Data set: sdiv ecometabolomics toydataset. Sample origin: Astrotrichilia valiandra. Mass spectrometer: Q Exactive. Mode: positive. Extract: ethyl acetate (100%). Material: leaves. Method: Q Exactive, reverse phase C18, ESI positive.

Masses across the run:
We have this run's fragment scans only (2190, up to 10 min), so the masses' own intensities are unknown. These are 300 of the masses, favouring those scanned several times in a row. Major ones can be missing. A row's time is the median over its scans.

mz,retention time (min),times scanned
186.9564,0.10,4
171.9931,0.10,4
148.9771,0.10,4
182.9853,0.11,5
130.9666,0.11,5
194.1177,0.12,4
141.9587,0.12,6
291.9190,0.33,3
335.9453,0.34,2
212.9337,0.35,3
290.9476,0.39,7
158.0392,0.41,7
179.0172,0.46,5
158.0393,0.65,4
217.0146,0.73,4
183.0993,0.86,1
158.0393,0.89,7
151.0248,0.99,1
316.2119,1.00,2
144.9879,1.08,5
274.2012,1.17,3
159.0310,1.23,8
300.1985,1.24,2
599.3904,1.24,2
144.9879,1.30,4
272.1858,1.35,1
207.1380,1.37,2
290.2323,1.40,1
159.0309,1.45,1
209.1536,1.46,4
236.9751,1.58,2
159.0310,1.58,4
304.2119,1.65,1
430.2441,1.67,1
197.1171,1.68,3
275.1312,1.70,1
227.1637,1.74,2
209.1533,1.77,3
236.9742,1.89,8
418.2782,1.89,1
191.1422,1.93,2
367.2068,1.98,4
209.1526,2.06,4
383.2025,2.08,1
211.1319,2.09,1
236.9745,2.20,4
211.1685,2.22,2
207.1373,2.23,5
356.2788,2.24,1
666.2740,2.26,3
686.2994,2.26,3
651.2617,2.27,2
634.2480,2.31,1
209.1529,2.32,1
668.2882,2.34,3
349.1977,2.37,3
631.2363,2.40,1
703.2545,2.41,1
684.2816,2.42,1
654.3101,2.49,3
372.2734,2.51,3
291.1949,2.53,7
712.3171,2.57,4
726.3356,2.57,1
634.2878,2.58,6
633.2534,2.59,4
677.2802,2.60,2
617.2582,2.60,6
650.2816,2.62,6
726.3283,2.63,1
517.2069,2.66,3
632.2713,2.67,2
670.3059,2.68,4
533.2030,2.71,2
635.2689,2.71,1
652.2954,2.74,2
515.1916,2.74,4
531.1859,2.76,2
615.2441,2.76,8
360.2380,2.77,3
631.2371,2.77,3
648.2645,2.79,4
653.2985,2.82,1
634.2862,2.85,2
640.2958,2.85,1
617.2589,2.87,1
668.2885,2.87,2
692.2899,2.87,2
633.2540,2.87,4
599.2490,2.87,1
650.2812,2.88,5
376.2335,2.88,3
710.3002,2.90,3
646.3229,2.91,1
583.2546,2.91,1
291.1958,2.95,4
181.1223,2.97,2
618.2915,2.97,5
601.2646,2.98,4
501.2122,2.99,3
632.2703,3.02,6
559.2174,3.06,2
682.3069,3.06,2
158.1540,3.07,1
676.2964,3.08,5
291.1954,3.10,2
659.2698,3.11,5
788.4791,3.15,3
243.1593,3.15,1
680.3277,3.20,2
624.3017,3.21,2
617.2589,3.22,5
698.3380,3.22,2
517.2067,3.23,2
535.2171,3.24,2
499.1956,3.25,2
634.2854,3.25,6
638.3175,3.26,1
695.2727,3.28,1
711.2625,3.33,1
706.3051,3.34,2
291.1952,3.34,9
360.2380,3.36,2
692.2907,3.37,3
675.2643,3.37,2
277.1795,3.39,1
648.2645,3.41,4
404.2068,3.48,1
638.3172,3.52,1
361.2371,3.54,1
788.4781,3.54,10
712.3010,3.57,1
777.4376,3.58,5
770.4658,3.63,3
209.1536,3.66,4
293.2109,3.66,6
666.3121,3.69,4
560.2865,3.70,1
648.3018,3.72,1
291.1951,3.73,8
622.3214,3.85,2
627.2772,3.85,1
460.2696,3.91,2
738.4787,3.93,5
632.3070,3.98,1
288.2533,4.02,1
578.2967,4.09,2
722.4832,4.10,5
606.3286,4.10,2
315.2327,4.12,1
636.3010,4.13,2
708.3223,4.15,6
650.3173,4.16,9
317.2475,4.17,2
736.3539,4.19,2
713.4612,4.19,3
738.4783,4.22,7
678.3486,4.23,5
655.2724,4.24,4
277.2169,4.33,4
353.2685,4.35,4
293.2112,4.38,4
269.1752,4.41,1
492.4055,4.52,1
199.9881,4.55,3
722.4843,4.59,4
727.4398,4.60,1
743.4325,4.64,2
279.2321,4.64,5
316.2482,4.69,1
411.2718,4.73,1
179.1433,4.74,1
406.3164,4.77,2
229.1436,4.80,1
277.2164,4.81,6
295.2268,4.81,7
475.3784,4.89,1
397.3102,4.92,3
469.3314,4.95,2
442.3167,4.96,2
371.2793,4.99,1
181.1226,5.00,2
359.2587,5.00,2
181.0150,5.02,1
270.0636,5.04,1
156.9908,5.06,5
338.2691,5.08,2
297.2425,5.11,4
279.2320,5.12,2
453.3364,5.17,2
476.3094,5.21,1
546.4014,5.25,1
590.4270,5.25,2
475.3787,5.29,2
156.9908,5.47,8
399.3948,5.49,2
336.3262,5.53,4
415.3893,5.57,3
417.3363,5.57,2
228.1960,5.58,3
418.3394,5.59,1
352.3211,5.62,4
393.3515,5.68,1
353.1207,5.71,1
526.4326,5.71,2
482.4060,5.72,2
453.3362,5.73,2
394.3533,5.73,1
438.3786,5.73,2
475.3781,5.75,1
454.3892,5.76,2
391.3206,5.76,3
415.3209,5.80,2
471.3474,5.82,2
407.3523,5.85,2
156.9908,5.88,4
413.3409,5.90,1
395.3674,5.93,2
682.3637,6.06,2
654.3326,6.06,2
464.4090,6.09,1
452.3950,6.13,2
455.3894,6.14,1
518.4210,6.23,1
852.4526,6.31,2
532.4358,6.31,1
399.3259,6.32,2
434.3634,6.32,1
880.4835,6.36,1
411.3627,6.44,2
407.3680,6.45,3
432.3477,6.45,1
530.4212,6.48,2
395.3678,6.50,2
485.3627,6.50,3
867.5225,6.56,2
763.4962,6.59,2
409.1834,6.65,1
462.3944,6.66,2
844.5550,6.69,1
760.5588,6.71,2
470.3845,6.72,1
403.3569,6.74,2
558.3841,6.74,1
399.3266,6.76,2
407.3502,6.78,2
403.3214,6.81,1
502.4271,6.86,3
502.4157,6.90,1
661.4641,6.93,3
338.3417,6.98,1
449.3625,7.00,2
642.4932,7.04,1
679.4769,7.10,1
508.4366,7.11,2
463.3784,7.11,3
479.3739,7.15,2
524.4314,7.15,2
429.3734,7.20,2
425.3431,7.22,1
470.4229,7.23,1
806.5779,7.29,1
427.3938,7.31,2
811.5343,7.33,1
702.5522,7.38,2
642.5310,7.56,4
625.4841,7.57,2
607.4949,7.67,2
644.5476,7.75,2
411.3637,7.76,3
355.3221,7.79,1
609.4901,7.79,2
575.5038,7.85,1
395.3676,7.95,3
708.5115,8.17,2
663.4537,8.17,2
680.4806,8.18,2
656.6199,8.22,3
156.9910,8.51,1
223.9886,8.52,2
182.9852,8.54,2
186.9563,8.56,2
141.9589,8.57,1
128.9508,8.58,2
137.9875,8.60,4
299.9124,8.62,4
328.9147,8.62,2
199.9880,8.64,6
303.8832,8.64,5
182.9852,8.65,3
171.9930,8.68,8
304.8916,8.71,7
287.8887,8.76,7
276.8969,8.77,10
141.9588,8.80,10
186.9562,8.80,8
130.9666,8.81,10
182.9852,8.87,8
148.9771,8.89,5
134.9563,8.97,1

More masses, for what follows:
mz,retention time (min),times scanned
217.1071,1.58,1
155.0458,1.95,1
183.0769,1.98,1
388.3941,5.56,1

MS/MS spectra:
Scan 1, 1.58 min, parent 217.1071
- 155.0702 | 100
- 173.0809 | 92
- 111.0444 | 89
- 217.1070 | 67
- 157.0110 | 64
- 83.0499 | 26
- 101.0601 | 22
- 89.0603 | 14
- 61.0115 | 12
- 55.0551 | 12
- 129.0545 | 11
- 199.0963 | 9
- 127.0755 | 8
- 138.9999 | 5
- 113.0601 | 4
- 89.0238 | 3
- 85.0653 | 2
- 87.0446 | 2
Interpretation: [M+H]+ of C10H16O5; best candidate, uncertain: Lactone G (AA-DEG), O=C1CCCCC(=O)OCCOCCO1.
Peak assignments:
  55.0551 C4H7+
  83.0499 C5H7O+
  89.0603 C4H9O2+
  101.0601 C5H9O2+
  111.0444 C6H7O2+
  113.0601 C6H9O2+
  127.0755 C7H11O2+ (C3H6O3 lost)
  129.0545 C6H9O3+ (C4H8O2 lost)
  155.0702 C8H11O3+ (C2H6O2 lost)
  173.0809 C8H13O4+ (C2H4O lost)
  199.0963 C10H15O4+ (H2O lost)
  217.1070 C10H17O5+ (precursor)
Candidates for C10H16O5 [M+H]+, with the chance of each:
  Lactone G (AA-DEG), O=C1CCCCC(=O)OCCOCCO1 61%
  9,10-dimethyl-1,4,7-trioxacycloundecane-8,11-dione, CC1C(=O)OCCOCCOC(=O)C1C 3%
  not listed 36%

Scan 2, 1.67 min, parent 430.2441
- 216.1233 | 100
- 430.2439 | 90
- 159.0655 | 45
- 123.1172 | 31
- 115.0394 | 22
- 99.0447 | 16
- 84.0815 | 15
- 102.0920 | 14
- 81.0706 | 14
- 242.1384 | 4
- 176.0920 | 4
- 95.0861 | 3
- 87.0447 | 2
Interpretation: [M+H]+ of C21H35NO8, probably COC(=O)CCC(=O)OCCN1C(C)(C)CC(OC(=O)CCC(=O)OC)CC1(C)C.
Peak assignments:
  81.0706 C6H9+
  84.0815 C5H10N+ tetrahydropyridinium (piperidine type)
  99.0447 C5H7O2+
  102.0920 C5H12NO+
  115.0394 C5H7O3+ (piece *C(=O)CCC(=O)OC)
  123.1172 C9H15+
  159.0655 C7H11O4+ (piece *CCOC(=O)CCC(=O)OC)
  176.0920 C7H14NO4+
  216.1233 C10H18NO4+
  242.1384 C12H20NO4+
  430.2439 C21H36NO8+ (precursor)
Candidates for C21H35NO8 [M+H]+, with the chance of each:
  COC(=O)CCC(=O)OCCN1C(C)(C)CC(OC(=O)CCC(=O)OC)CC1(C)C 77%
  not listed 23%

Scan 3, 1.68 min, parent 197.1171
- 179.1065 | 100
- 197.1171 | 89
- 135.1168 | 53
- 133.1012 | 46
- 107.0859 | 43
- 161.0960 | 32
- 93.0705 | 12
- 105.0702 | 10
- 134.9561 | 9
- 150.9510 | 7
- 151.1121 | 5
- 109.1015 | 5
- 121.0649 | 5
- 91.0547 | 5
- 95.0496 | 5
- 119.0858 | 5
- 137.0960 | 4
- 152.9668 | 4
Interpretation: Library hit: Loliolide; C11H16O3; [M+H]+; CC1(C)CC(O)CC2(C)OC(=O)C=C12. Class: Organoheterocyclic compounds > Benzofurans.
Peak assignments:
  91.0547 C7H7+
  93.0705 C7H9+
  95.0496 C6H7O+
  105.0702 C8H9+ (C3H8O3 lost)
  107.0859 C8H11+ (C3H6O3 lost)
  109.1015 C8H13+ (C3H4O3 lost)
  119.0858 C9H11+ (C2H6O3 lost)
  121.0649 C8H9O+ (C3H8O2 lost)
  133.1012 C10H13+ (CH2O2 + H2O lost)
  135.1168 C10H15+ (CH2O3 lost)
  137.0960 C9H13O+ (C2H4O2 lost)
  151.1121 C10H15O+ (CH2O2 lost)
  161.0960 C11H13O+ (2 H2O lost)
  179.1065 C11H15O2+ (H2O lost)
  197.1171 C11H17O3+ (precursor)

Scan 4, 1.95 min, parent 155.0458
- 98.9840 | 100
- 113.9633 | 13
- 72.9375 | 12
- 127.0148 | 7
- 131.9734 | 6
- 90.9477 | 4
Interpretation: [M+H]+ of C4H11O4P: Diethyl hydrogen phosphate, CCOP(=O)(O)OCC. Likely class: Organic phosphoric acids and derivatives.
Peak assignments:
  98.9840 H4O4P+ (C4H8 lost)
Candidates for C4H11O4P [M+H]+, with the chance of each:
  Diethyl hydrogen phosphate, CCOP(=O)(O)OCC 90%
  not listed 10%

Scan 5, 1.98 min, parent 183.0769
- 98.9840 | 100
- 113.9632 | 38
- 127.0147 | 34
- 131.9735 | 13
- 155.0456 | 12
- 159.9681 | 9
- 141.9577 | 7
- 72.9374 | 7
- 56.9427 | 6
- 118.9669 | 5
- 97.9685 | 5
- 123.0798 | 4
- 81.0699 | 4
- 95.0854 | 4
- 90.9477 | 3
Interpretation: [M+H]+ of C6H15O4P; a weak lead is Triethyl phosphate, CCOP(=O)(OCC)OCC or something close to it.
Peak assignments:
  98.9840 H4O4P+ (C6H12 lost)
Candidates for C6H15O4P [M+H]+, with the chance of each:
  Triethyl phosphate, CCOP(=O)(OCC)OCC 33%
  not listed 67%

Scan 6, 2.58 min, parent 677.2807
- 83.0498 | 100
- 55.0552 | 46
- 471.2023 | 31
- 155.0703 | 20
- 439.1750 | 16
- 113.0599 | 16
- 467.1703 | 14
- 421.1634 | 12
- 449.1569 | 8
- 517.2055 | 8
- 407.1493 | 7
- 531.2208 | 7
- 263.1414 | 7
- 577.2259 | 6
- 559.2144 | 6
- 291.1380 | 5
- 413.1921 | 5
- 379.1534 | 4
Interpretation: [M+H]+ of C34H44O14; a weak lead is 11-epi azadirachtin D, CC=C(C)C(=O)OC1CC(OC(C)=O)C2(C)COC3C2C12COC(O)(C(=O)OC)C2C(C)(C12OC1(C)C1CC2OC2OC=CC21O)C3O or something close to it.
Peak assignments:
  55.0552 C4H7+
  83.0498 C5H7O+
  113.0599 C6H9O2+
  155.0703 C8H11O3+
  291.1380 C20H19O2+
  407.1493 C24H23O6+
  439.1750 C25H27O7+
  467.1703 C26H27O8+
  471.2023 C26H31O8+
Candidates for C34H44O14 [M+H]+, with the chance of each:
  11-epi azadirachtin D, CC=C(C)C(=O)OC1CC(OC(C)=O)C2(C)COC3C2C12COC(O)(C(=O)OC)C2C(C)(C12OC1(C)C1CC2OC2OC=CC21O)C3O 15%
  not listed 85%

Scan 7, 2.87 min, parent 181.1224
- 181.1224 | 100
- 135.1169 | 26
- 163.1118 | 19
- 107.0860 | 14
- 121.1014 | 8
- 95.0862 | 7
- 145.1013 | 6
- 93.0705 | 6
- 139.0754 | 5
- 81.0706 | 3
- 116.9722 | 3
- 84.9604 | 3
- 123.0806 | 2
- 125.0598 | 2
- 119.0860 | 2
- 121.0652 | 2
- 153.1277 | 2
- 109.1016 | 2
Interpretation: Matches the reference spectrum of Dihydroactinidiolide. Formula C11H16O2, ion [M+H]+, structure O1C(=O)C=C2C(C)(C)CCCC12C.
Peak assignments:
  81.0706 C6H9+
  93.0705 C7H9+ (C4H8O2 lost)
  95.0862 C7H11+ (C4H6O2 lost)
  107.0860 C8H11+ (C3H6O2 lost)
  109.1016 C8H13+ (C3H4O2 lost)
  119.0860 C9H11+ (C2H6O2 lost)
  121.0652 C8H9O+ (C3H8O lost)
  121.1014 C9H13+ (C2H4O2 lost)
  123.0806 C8H11O+ (C3H6O lost)
  125.0598 C7H9O2+ (C4H8 lost)
  135.1169 C10H15+ (CH2O2 lost)
  139.0754 C8H11O2+ (C3H6 lost)
  145.1013 C11H13+ (2 H2O lost)
  153.1277 C10H17O+ (CO lost)
  163.1118 C11H15O+ (H2O lost)
  181.1224 C11H17O2+ (precursor)

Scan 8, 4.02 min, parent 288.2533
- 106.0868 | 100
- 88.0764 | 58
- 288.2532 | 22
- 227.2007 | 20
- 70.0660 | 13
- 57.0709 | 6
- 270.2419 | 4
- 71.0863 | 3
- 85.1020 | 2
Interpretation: Level 2: Lauryl diethanolamide | C16H33NO3 | [M+H]+ | CCCCCCCCCCCC(=O)N(CCO)CCO Chain isomers are possible. Compound class: Fatty Acyls.
Peak assignments:
  57.0709 C4H9+
  70.0660 C4H8N+
  71.0863 C5H11+
  85.1020 C6H13+
  88.0764 C4H10NO+
  106.0868 C4H12NO2+
  227.2007 C14H27O2+ (C2H7NO lost)
  288.2532 C16H34NO3+ (precursor)

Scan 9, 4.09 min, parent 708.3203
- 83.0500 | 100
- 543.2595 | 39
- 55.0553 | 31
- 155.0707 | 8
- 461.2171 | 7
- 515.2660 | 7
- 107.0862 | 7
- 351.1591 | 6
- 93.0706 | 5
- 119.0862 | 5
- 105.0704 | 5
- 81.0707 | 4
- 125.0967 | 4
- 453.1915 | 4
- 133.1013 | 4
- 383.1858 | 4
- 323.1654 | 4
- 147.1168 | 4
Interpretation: [M+NH4]+ of C35H46O14; a weak lead is C=C1C(OC(C)=O)C(OC(=O)C(C)=CC)C(=O)C(C)(C)C=CC(C)C(=O)C2(OC(C)=O)CC(C)(OC(C)=O)C(OC(C)=O)C2C1OC(C)=O or something close to it.
Peak assignments:
  55.0553 C4H7+
  81.0707 C6H9+
  83.0500 C5H7O+
  93.0706 C7H9+
  105.0704 C8H9+
  107.0862 C8H11+
  119.0862 C9H11+
  125.0967 C8H13O+
  155.0707 C8H11O3+
  351.1591 C22H23O4+
  453.1915 C26H29O7+
  461.2171 C25H33O8+
  515.2660 C29H39O8+
  543.2595 C30H39O9+
Candidates for C35H46O14 [M+NH4]+, with the chance of each:
  C=C1C(OC(C)=O)C(OC(=O)C(C)=CC)C(=O)C(C)(C)C=CC(C)C(=O)C2(OC(C)=O)CC(C)(OC(C)=O)C(OC(C)=O)C2C1OC(C)=O 11%
  not listed 89%

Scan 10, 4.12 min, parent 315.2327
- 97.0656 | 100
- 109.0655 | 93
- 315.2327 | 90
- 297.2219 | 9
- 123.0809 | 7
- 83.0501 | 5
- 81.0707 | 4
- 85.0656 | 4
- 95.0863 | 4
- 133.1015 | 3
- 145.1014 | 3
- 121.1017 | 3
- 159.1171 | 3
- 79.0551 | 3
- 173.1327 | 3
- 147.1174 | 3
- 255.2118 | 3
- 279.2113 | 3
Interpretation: Level 2: progesterone | C21H30O2 | [M+H]+ | CC(=O)C1CCC2C3CCC4=CC(=O)CCC4(C)C3CCC12C Ambiguous: CC(=O)C1CCC2C3CC=C4CC(=O)CCC4(C)C3CCC12C fits too. (Lipids and lipid-like molecules > Steroids and steroid derivatives).
Peak assignments:
  79.0551 C6H7+
  81.0707 C6H9+
  83.0501 C5H7O+
  85.0656 C5H9O+
  95.0863 C7H11+
  97.0656 C6H9O+
  109.0655 C7H9O+
  121.1017 C9H13+
  123.0809 C8H11O+
  133.1015 C10H13+
  145.1014 C11H13+
  147.1174 C11H15+
  159.1171 C12H15+
  173.1327 C13H17+
  255.2118 C19H27+ (C2H4O2 lost)
  279.2113 C21H27+ (2 H2O lost)
  297.2219 C21H29O+ (H2O lost)
  315.2327 C21H31O2+ (precursor)

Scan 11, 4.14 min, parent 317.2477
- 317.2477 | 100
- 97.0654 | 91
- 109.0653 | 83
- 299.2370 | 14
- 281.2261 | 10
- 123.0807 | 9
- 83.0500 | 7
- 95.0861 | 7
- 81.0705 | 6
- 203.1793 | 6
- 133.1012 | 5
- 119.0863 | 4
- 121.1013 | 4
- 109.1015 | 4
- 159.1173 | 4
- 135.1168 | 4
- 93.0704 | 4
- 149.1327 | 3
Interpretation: [M+H]+ of C21H32O2; best candidate, uncertain: 20-hydroxypregn-4-en-3-one, CC(O)C1CCC2C3CCC4=CC(=O)CCC4(C)C3CCC12C. Likely class: Steroids and steroid derivatives.
Peak assignments:
  81.0705 C6H9+
  83.0500 C5H7O+
  93.0704 C7H9+
  95.0861 C7H11+
  97.0654 C6H9O+
  109.0653 C7H9O+
  109.1015 C8H13+
  119.0863 C9H11+
  121.1013 C9H13+
  123.0807 C8H11O+
  133.1012 C10H13+
  135.1168 C10H15+
  159.1173 C12H15+
  203.1793 C15H23+
  281.2261 C21H29+ (2 H2O lost)
  299.2370 C21H31O+ (H2O lost)
  317.2477 C21H33O2+ (precursor)
Candidates for C21H32O2 [M+H]+, with the chance of each:
  20-hydroxypregn-4-en-3-one, CC(O)C1CCC2C3CCC4=CC(=O)CCC4(C)C3CCC12C 57%
  Calusterone, CC1CC2=CC(=O)CCC2(C)C2CCC3(C)C(CCC3(C)O)C12 7%
  CC1CC2=CC(=O)CCC2(C)C2CCC3(C)C(O)CCC3C12C 4%
  not listed 32%

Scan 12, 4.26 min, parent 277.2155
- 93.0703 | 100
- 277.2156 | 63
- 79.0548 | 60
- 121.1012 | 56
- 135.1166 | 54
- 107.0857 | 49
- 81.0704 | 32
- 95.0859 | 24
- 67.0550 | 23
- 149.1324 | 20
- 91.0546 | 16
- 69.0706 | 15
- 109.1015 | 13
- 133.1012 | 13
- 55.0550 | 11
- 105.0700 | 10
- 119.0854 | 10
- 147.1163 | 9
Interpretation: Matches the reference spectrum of FA 18:3;O: C18H30O3, ion [M+H-H2O]+. (fatty acid).
Peak assignments:
  55.0550 C4H7+
  67.0550 C5H7+
  69.0706 C5H9+
  79.0548 C6H7+
  81.0704 C6H9+
  91.0546 C7H7+
  93.0703 C7H9+
  95.0859 C7H11+
  105.0700 C8H9+
  107.0857 C8H11+
  109.1015 C8H13+
  119.0854 C9H11+
  121.1012 C9H13+
  133.1012 C10H13+
  135.1166 C10H15+
  147.1163 C11H15+
  149.1324 C11H17+
  277.2156 C18H29O2+ (precursor)

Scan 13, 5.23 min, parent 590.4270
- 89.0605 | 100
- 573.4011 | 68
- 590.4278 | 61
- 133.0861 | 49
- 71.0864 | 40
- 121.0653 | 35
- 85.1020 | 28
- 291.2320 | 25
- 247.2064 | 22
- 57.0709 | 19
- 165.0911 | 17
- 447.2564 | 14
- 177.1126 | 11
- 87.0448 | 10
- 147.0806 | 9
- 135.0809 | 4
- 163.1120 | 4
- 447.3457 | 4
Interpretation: [M+NH4]+ of C31H56O9; a weak lead is CCCCCCCCCc1ccc(OCCOCCOCCOCCOCCOCCOCCOCCO)cc1 or something close to it. Likely class: Phenol ethers.
Peak assignments:
  57.0709 C4H9+
  71.0864 C5H11+
  85.1020 C6H13+
  87.0448 C4H7O2+
  121.0653 C8H9O+
  147.0806 C10H11O+
  165.0911 C10H13O2+
  247.2064 C17H27O+
  291.2320 C19H31O2+
  573.4011 C31H57O9+ (NH3 lost)
  590.4278 C31H60NO9+ (precursor)
Candidates for C31H56O9 [M+NH4]+, with the chance of each:
  CCCCCCCCCc1ccc(OCCOCCOCCOCCOCCOCCOCCOCCO)cc1 42%
  CCCCCCC(C)(C)c1ccc(OCCOCCOCCOCCOCCOCCOCCOCCO)cc1 7%
  CCC(C)CCC(CC)c1ccc(OCCOCCOCCOCCOCCOCCOCCOCCO)cc1 3%
  not listed 48%

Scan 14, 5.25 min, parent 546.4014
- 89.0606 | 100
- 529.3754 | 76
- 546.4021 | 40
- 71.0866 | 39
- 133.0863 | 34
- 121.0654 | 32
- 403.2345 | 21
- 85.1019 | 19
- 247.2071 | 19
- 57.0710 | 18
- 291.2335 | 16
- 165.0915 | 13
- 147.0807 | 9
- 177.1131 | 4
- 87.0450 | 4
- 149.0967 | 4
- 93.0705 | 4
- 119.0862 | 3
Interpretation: [M+NH4]+ of C29H52O8; best candidate, uncertain: CCCCCCCCCc1ccc(OCCOCCOCCOCCOCCOCCOCCO)cc1. Likely class: Phenol ethers.
Peak assignments:
  57.0710 C4H9+
  71.0866 C5H11+
  85.1019 C6H13+
  87.0450 C4H7O2+
  121.0654 C8H9O+
  147.0807 C10H11O+
  165.0915 C10H13O2+
  247.2071 C17H27O+
  291.2335 C19H31O2+
  403.2345 C20H35O8+
  529.3754 C29H53O8+ (NH3 lost)
  546.4021 C29H56NO8+ (precursor)
Candidates for C29H52O8 [M+NH4]+, with the chance of each:
  CCCCCCCCCc1ccc(OCCOCCOCCOCCOCCOCCOCCO)cc1 56%
  CCCCCCC(C)(C)c1ccc(OCCOCCOCCOCCOCCOCCOCCO)cc1 9%
  CCC(C)CCC(CC)c1ccc(OCCOCCOCCOCCOCCOCCOCCO)cc1 4%
  not listed 31%

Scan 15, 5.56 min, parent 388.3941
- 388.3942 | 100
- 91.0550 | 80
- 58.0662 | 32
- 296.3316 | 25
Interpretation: [M]+ of C27H50N: N-Benzyldimethylstearyl ammonium, CCCCCCCCCCCCCCCCCC[N+](C)(C)Cc1ccccc1, or an isomer much like it. Likely class: Benzene and substituted derivatives.
Peak assignments:
  58.0662 C3H8N+
  91.0550 C7H7+
  296.3316 C20H42N+ (C7H8 lost)
  388.3942 C27H50N+ (precursor)

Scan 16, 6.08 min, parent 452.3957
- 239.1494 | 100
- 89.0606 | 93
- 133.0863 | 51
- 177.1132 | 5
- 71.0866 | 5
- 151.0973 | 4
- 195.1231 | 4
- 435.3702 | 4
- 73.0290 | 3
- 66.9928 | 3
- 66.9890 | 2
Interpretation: Likely CCCCCCCCCCCCCCOCCOCCOCCOCCOCCO or a close isomer (C24H50O6, [M+NH4]+).
Peak assignments:
  71.0866 C5H11+
  151.0973 C6H15O4+
  195.1231 C8H19O5+
  239.1494 C10H23O6+

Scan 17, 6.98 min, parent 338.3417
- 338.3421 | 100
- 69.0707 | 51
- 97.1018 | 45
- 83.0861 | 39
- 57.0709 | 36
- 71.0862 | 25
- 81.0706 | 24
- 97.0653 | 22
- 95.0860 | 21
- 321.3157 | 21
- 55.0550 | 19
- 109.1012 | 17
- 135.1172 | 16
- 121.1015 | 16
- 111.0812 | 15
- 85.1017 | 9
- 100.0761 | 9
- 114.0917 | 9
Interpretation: C22H43NO, seen as [M+H]+: FA 22:1 amide. Belongs to fatty acid amide.
Peak assignments:
  55.0550 C4H7+
  57.0709 C4H9+
  69.0707 C5H9+
  71.0862 C5H11+
  81.0706 C6H9+
  83.0861 C6H11+
  85.1017 C6H13+
  95.0860 C7H11+
  97.0653 C6H9O+
  97.1018 C7H13+
  100.0761 C5H10NO+
  109.1012 C8H13+
  111.0812 C7H11O+
  114.0917 C6H12NO+
  121.1015 C9H13+
  135.1172 C10H15+
  338.3421 C22H44NO+ (precursor)

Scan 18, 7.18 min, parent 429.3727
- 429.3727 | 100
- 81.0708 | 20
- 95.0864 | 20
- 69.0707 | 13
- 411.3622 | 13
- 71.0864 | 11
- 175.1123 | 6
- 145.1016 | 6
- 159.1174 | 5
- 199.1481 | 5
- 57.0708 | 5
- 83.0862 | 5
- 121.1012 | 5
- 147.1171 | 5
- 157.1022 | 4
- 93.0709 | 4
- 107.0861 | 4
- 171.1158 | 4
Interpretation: [M+H]+ of C29H48O2; a weak lead is CCC(CCC(C)C1CCC2C3C(=O)C=C4CC(O)CCC4(C)C3CCC12C)C(C)C or something close to it. Likely class: Steroids and steroid derivatives.
Peak assignments:
  57.0708 C4H9+
  69.0707 C5H9+
  71.0864 C5H11+
  81.0708 C6H9+
  83.0862 C6H11+
  93.0709 C7H9+
  95.0864 C7H11+
  107.0861 C8H11+
  121.1012 C9H13+
  145.1016 C11H13+
  147.1171 C11H15+
  157.1022 C12H13+
  159.1174 C12H15+
  175.1123 C12H15O+
  199.1481 C15H19+
  411.3622 C29H47O+ (H2O lost)
  429.3727 C29H49O2+ (precursor)
Candidates for C29H48O2 [M+H]+, with the chance of each:
  CCC(CCC(C)C1CCC2C3C(=O)C=C4CC(O)CCC4(C)C3CCC12C)C(C)C 45%
  Stigmastane-3,6-dione, CCC(CCC(C)C1CCC2C3CC(=O)C4CC(=O)CCC4(C)C3CCC12C)C(C)C 8%
  CCC(CCC(C)C1CCC2C3C(C=O)=C4CC(O)CCC4(C)C3CCC12C)C(C)C 4%
  CCC(CCC(C)C1CCC2C3C(=O)C(=O)C4CCCCC4(C)C3CCC12C)C(C)C 3%
  not listed 40%

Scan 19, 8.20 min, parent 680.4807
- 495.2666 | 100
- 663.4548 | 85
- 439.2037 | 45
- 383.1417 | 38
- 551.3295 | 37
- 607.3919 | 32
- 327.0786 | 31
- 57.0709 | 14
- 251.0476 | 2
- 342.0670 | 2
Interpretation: [M+NH4]+ of C42H63O4P, probably Tris(2,4-di-tert-butylphenyl)phosphate, CC(C)(C)c1ccc(OP(=O)(Oc2ccc(C(C)(C)C)cc2C(C)(C)C)Oc2ccc(C(C)(C)C)cc2C(C)(C)C)c(C(C)(C)C)c1. Likely class: Organic phosphoric acids and derivatives.
Peak assignments:
  57.0709 C4H9+ (piece *C(C)(C)C)
  327.0786 C18H16O4P+
  383.1417 C22H24O4P+
  439.2037 C26H32O4P+
  495.2666 C30H40O4P+
  551.3295 C34H48O4P+
  607.3919 C38H56O4P+ (C4H11N lost)
  663.4548 C42H64O4P+ (NH3 lost)
Candidates for C42H63O4P [M+NH4]+, with the chance of each:
  Tris(2,4-di-tert-butylphenyl)phosphate, CC(C)(C)c1ccc(OP(=O)(Oc2ccc(C(C)(C)C)cc2C(C)(C)C)Oc2ccc(C(C)(C)C)cc2C(C)(C)C)c(C(C)(C)C)c1 84%
  not listed 16%

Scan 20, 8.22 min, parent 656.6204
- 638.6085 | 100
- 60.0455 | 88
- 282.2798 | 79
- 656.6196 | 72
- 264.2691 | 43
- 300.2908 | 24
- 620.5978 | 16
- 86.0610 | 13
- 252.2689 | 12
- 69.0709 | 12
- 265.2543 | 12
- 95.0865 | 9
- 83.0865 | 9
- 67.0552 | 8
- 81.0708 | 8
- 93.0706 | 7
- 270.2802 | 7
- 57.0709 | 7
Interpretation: A weak lead: Cer 40:0;O4, C40H81NO5, [M+H]+.
Peak assignments:
  57.0709 C4H9+
  60.0455 C2H6NO+
  67.0552 C5H7+
  69.0709 C5H9+
  81.0708 C6H9+
  83.0865 C6H11+
  86.0610 C4H8NO+
  93.0706 C7H9+
  95.0865 C7H11+
  252.2689 C17H34N+
  264.2691 C18H34N+
  265.2543 C18H33O+
  270.2802 C17H36NO+
  282.2798 C18H36NO+
  300.2908 C18H38NO2+
  620.5978 C40H78NO3+ (2 H2O lost)
  638.6085 C40H80NO4+ (H2O lost)
  656.6196 C40H82NO5+ (precursor)

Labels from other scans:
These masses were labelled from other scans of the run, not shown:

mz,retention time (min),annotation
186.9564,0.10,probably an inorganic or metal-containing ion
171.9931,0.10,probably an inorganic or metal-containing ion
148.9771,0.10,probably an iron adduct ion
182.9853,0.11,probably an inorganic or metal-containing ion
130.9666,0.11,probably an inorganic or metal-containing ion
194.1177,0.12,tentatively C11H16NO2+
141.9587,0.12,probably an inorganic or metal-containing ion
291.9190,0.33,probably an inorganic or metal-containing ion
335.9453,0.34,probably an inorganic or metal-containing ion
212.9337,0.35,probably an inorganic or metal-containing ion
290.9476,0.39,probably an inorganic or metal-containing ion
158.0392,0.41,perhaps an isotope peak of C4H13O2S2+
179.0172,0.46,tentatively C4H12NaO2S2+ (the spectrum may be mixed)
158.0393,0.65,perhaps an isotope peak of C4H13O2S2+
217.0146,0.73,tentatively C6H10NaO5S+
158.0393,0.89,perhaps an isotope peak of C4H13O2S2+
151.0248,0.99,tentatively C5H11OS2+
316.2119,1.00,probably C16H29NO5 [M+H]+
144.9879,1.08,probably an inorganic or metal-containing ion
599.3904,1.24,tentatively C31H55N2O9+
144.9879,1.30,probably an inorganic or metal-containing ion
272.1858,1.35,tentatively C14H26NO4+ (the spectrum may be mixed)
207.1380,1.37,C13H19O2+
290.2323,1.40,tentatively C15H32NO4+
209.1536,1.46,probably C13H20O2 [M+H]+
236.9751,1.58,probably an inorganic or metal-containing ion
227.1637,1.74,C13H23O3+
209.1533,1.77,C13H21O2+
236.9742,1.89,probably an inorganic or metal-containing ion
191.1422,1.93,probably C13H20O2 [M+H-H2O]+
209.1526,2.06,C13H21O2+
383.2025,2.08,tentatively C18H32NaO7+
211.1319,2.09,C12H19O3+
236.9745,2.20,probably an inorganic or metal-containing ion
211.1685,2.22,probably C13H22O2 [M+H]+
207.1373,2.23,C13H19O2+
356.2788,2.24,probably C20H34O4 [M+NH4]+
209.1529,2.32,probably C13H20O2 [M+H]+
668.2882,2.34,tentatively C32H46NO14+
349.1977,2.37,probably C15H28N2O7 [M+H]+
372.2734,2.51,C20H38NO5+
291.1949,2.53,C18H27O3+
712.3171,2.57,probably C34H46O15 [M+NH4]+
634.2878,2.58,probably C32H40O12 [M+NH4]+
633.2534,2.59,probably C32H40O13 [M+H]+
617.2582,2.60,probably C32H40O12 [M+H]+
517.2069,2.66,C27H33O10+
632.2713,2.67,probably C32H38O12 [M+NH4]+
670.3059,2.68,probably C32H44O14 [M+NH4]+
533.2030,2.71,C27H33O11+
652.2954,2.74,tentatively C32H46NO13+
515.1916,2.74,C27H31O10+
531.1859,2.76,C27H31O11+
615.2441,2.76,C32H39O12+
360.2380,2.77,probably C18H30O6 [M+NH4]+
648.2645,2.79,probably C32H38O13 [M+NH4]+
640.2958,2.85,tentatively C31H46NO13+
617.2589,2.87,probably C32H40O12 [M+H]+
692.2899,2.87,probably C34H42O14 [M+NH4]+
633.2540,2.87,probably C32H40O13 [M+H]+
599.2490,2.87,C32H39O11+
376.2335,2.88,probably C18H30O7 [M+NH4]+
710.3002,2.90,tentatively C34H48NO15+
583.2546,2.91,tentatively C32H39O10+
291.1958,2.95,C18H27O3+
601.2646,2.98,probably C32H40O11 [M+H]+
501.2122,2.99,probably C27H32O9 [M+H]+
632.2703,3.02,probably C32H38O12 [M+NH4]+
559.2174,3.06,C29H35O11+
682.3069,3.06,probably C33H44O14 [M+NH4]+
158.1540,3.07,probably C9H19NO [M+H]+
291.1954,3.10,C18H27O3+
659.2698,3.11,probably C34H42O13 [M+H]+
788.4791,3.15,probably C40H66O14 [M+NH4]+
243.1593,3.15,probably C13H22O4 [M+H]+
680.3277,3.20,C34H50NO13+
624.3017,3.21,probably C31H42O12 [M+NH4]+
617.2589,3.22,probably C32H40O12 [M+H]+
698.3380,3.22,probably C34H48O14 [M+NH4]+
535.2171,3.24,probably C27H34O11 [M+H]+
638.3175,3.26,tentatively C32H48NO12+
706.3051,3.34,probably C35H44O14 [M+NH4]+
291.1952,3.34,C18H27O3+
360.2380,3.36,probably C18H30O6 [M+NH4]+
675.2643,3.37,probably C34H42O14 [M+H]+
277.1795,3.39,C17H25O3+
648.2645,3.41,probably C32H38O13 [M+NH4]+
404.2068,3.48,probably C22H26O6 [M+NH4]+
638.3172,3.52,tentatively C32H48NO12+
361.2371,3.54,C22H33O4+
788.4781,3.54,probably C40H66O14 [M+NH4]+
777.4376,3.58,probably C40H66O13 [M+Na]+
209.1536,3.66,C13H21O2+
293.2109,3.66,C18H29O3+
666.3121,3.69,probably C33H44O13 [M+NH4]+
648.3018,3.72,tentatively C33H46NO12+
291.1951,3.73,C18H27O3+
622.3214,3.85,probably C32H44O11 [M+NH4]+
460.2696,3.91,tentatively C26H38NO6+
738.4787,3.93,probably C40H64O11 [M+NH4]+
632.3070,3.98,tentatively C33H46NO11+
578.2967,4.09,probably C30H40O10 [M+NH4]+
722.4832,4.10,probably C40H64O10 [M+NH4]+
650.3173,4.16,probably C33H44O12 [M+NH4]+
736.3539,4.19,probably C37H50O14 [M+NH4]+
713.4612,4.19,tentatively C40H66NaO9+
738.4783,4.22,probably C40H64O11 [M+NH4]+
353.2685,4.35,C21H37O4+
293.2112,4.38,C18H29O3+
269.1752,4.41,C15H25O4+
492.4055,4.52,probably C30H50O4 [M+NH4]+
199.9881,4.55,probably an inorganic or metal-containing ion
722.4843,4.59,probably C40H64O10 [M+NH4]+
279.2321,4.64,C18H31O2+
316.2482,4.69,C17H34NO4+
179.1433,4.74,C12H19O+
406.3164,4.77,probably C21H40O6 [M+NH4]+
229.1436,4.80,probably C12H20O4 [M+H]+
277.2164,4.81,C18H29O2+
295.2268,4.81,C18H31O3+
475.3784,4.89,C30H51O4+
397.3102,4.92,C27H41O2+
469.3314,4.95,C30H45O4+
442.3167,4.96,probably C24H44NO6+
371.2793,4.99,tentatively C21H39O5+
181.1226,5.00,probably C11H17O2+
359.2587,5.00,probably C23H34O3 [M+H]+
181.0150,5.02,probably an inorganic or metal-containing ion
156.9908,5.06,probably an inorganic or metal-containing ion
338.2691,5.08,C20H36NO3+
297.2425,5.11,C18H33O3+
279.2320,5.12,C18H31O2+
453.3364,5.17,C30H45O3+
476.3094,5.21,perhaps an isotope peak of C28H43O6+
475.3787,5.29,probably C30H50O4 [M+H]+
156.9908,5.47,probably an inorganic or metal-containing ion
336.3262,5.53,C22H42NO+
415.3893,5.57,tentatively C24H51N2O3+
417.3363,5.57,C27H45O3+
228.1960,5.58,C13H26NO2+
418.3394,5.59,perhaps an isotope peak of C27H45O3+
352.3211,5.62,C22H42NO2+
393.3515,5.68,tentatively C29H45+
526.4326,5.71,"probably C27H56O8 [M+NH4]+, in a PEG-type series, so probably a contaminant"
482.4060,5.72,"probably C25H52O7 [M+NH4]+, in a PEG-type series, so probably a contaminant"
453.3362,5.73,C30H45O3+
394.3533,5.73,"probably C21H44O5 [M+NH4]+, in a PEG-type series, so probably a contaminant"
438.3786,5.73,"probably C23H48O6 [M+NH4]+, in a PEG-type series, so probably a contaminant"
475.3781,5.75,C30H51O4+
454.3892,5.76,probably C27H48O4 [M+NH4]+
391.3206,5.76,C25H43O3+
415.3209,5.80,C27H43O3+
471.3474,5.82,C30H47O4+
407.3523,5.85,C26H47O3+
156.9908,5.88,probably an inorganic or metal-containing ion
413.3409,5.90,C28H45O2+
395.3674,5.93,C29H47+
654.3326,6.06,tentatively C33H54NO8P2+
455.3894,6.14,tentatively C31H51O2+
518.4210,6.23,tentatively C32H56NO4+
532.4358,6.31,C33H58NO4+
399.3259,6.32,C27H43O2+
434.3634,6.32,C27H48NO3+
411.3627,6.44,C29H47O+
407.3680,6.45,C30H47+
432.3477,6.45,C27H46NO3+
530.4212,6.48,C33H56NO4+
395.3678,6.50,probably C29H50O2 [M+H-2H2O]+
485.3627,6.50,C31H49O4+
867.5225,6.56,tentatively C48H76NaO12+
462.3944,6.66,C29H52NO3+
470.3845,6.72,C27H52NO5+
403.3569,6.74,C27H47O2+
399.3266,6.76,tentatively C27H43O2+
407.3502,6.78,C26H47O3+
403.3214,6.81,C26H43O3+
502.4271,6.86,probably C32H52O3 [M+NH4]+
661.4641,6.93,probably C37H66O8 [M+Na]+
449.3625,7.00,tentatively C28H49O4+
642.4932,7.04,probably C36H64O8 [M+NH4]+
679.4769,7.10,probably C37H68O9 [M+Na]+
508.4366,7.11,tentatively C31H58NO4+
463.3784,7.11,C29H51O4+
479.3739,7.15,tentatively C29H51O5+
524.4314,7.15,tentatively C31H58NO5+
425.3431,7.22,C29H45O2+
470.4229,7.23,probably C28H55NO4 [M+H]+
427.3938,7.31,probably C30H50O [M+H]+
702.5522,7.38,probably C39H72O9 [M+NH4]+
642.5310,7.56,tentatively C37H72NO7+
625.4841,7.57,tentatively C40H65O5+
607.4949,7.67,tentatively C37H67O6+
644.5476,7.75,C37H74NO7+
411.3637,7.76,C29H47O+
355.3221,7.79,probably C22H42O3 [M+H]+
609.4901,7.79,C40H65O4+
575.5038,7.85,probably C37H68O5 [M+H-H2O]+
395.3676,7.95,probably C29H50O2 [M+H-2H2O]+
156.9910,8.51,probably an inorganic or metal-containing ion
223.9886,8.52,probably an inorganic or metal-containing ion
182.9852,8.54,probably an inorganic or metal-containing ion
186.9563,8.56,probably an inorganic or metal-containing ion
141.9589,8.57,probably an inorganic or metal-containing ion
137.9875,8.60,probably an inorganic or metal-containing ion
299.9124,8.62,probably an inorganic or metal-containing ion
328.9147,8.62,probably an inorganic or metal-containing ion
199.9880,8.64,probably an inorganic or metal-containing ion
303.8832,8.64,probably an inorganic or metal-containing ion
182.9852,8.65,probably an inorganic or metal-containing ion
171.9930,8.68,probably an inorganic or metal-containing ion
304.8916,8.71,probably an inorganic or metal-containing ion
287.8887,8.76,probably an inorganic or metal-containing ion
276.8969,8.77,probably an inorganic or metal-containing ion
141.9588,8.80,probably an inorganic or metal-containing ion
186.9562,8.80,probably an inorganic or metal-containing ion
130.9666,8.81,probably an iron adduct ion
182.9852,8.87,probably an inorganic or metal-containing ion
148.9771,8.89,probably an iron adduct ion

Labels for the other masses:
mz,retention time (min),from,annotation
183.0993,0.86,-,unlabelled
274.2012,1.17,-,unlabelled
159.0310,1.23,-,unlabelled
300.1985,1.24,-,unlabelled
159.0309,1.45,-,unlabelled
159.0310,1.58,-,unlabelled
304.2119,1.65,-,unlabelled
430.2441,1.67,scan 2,"likely COC(=O)CCC(=O)OCCN1C(C)(C)CC(OC(=O)CCC(=O)OC)CC1(C)C, C21H35NO8 [M+H]+, usually a lab contaminant"
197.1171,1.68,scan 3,"putatively Loliolide, C11H16O3 [M+H]+"
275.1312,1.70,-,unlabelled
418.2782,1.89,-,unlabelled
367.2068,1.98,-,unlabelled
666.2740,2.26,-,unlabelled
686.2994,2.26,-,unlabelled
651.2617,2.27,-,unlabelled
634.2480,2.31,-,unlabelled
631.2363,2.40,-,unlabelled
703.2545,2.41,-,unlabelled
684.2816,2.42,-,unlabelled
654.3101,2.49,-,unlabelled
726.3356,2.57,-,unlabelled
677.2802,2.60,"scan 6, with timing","tentatively 11-epi azadirachtin D or an isomer, C34H44O14 [M+H]+, though it may just be [M+H-H2O]+ of the molecule that gives 712.3171 (C34H46O15)"
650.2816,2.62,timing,probably [M+NH4]+ of the molecule that gives 633.2534 (C32H40O13)
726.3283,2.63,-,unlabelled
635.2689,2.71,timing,probably [M+H-H2O]+ of the molecule that gives 670.3059 (C32H44O14)
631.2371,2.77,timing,probably [M+H]+ of the molecule that gives 648.2645 (C32H38O13)
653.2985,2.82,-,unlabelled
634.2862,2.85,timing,probably [M+NH4]+ of the molecule that gives 617.2589 (C32H40O12)
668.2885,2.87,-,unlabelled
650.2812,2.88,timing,probably [M+NH4]+ of the molecule that gives 633.2540 (C32H40O13)
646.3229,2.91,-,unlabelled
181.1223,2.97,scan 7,"putatively Dihydroactinidiolide, C11H16O2 [M+H]+"
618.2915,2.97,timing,probably [M+NH4]+ of the molecule that gives 601.2646 (C32H40O11)
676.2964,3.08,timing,probably [M+NH4]+ of the molecule that gives 659.2698 (C34H42O13)
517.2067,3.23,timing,probably [M+H-H2O]+ of the molecule that gives 535.2171 (C27H34O11)
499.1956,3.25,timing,probably [M+H-2H2O]+ of the molecule that gives 535.2171 (C27H34O11)
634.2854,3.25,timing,probably [M+NH4]+ of the molecule that gives 617.2589 (C32H40O12)
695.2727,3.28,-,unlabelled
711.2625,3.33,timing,probably [M+Na]+ of the molecule that gives 706.3051 (C35H44O14)
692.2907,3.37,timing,probably [M+NH4]+ of the molecule that gives 675.2643 (C34H42O14)
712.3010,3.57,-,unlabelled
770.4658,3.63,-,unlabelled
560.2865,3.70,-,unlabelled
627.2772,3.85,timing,probably [M+Na]+ of the molecule that gives 622.3214 (C32H44O11)
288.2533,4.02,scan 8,"putatively Lauryl diethanolamide or an isomer, C16H33NO3 [M+H]+, usually a lab contaminant"
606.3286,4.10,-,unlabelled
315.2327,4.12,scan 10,"putatively progesterone or an isomer, C21H30O2 [M+H]+"
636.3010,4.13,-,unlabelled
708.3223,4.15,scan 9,"tentatively C=C1C(OC(C)=O)C(OC(=O)C(C)=CC)C(=O)C(C)(C)C=CC(C)C(=O)C2(OC(C)=O)CC(C)(OC(C)=O)C(OC(C)=O)C2C1OC(C)=O or an isomer, C35H46O14 [M+NH4]+"
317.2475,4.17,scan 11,"tentatively 20-hydroxypregn-4-en-3-one, C21H32O2 [M+H]+"
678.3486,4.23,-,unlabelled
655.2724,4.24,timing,probably [M+Na]+ of the molecule that gives 650.3173 (C33H44O12)
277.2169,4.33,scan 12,"putatively FA 18:3;O, C18H30O3 [M+H-H2O]+"
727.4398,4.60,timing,probably [M+Na]+ of the molecule that gives 722.4843 (C40H64O10)
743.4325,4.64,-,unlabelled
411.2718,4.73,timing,probably [M+Na]+ of the molecule that gives 406.3164 (C21H40O6)
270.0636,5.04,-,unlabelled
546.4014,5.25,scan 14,"tentatively CCCCCCCCCc1ccc(OCCOCCOCCOCCOCCOCCOCCO)cc1, C29H52O8 [M+NH4]+, usually a lab contaminant"
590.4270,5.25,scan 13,"tentatively CCCCCCCCCc1ccc(OCCOCCOCCOCCOCCOCCOCCOCCO)cc1 or an isomer, C31H56O9 [M+NH4]+, usually a lab contaminant"
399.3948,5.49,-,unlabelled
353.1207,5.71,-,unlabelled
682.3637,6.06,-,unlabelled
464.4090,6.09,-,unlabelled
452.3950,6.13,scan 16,"likely CCCCCCCCCCCCCCOCCOCCOCCOCCOCCO or an isomer, C24H50O6 [M+NH4]+, usually a lab contaminant"
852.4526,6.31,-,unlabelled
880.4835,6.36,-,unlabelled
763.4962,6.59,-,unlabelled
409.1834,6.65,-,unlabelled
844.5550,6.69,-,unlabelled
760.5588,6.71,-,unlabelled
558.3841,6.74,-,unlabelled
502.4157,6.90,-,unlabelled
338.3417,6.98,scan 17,"putatively FA 22:1 amide, C22H43NO [M+H]+, usually a lab contaminant"
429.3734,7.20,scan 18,"tentatively CCC(CCC(C)C1CCC2C3C(=O)C=C4CC(O)CCC4(C)C3CCC12C)C(C)C or an isomer, C29H48O2 [M+H]+"
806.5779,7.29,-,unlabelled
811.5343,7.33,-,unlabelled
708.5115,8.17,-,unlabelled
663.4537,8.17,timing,"probably [M+H]+ of the molecule that gives 680.4806 (likely Tris(2,4-di-tert-butylphenyl)phosphate), usually a lab contaminant"
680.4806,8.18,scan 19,"likely Tris(2,4-di-tert-butylphenyl)phosphate, C42H63O4P [M+NH4]+, usually a lab contaminant"
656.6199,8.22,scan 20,"tentatively Cer 40:0;O4, C40H81NO5 [M+H]+"
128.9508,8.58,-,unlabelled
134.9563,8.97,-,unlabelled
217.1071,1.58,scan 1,"tentatively Lactone G (AA-DEG), C10H16O5 [M+H]+, usually a lab contaminant"
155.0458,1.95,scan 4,"Diethyl hydrogen phosphate, C4H11O4P [M+H]+, usually a lab contaminant"
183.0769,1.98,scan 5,"tentatively Triethyl phosphate or an isomer, C6H15O4P [M+H]+, usually a lab contaminant"
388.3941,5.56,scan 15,"N-Benzyldimethylstearyl ammonium or an isomer, C27H50N [M]+, usually a lab contaminant"

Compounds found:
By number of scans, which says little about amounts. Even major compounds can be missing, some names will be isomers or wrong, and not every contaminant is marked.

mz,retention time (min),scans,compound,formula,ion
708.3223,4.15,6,tentatively C=C1C(OC(C)=O)C(OC(=O)C(C)=CC)C(=O)C(C)(C)C=CC(C)C(=O)C2(OC(C)=O)CC(C)(OC(C)=O)C(OC(C)=O)C2C1OC(C)=O or an isomer,C35H46O14,[M+NH4]+
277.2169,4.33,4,putatively FA 18:3;O,C18H30O3,[M+H-H2O]+
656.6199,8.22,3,tentatively Cer 40:0;O4,C40H81NO5,[M+H]+
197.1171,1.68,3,putatively Loliolide,C11H16O3,[M+H]+
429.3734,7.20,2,tentatively CCC(CCC(C)C1CCC2C3C(=O)C=C4CC(O)CCC4(C)C3CCC12C)C(C)C or an isomer,C29H48O2,[M+H]+
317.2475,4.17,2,tentatively 20-hydroxypregn-4-en-3-one,C21H32O2,[M+H]+
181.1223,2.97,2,putatively Dihydroactinidiolide,C11H16O2,[M+H]+
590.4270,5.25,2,"tentatively CCCCCCCCCc1ccc(OCCOCCOCCOCCOCCOCCOCCOCCO)cc1 or an isomer, usually a lab contaminant",C31H56O9,[M+NH4]+
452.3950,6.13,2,"likely CCCCCCCCCCCCCCOCCOCCOCCOCCOCCO or an isomer, usually a lab contaminant",C24H50O6,[M+NH4]+
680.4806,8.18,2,"likely Tris(2,4-di-tert-butylphenyl)phosphate, usually a lab contaminant",C42H63O4P,[M+NH4]+
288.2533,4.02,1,"putatively Lauryl diethanolamide or an isomer, usually a lab contaminant",C16H33NO3,[M+H]+
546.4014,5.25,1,"tentatively CCCCCCCCCc1ccc(OCCOCCOCCOCCOCCOCCOCCO)cc1, usually a lab contaminant",C29H52O8,[M+NH4]+
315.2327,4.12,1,putatively progesterone or an isomer,C21H30O2,[M+H]+
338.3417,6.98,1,"putatively FA 22:1 amide, usually a lab contaminant",C22H43NO,[M+H]+
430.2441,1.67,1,"likely COC(=O)CCC(=O)OCCN1C(C)(C)CC(OC(=O)CCC(=O)OC)CC1(C)C, usually a lab contaminant",C21H35NO8,[M+H]+
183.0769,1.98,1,"tentatively Triethyl phosphate or an isomer, usually a lab contaminant",C6H15O4P,[M+H]+
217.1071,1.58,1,"tentatively Lactone G (AA-DEG), usually a lab contaminant",C10H16O5,[M+H]+
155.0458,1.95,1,"Diethyl hydrogen phosphate, usually a lab contaminant",C4H11O4P,[M+H]+
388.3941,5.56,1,"N-Benzyldimethylstearyl ammonium or an isomer, usually a lab contaminant",C27H50N,[M]+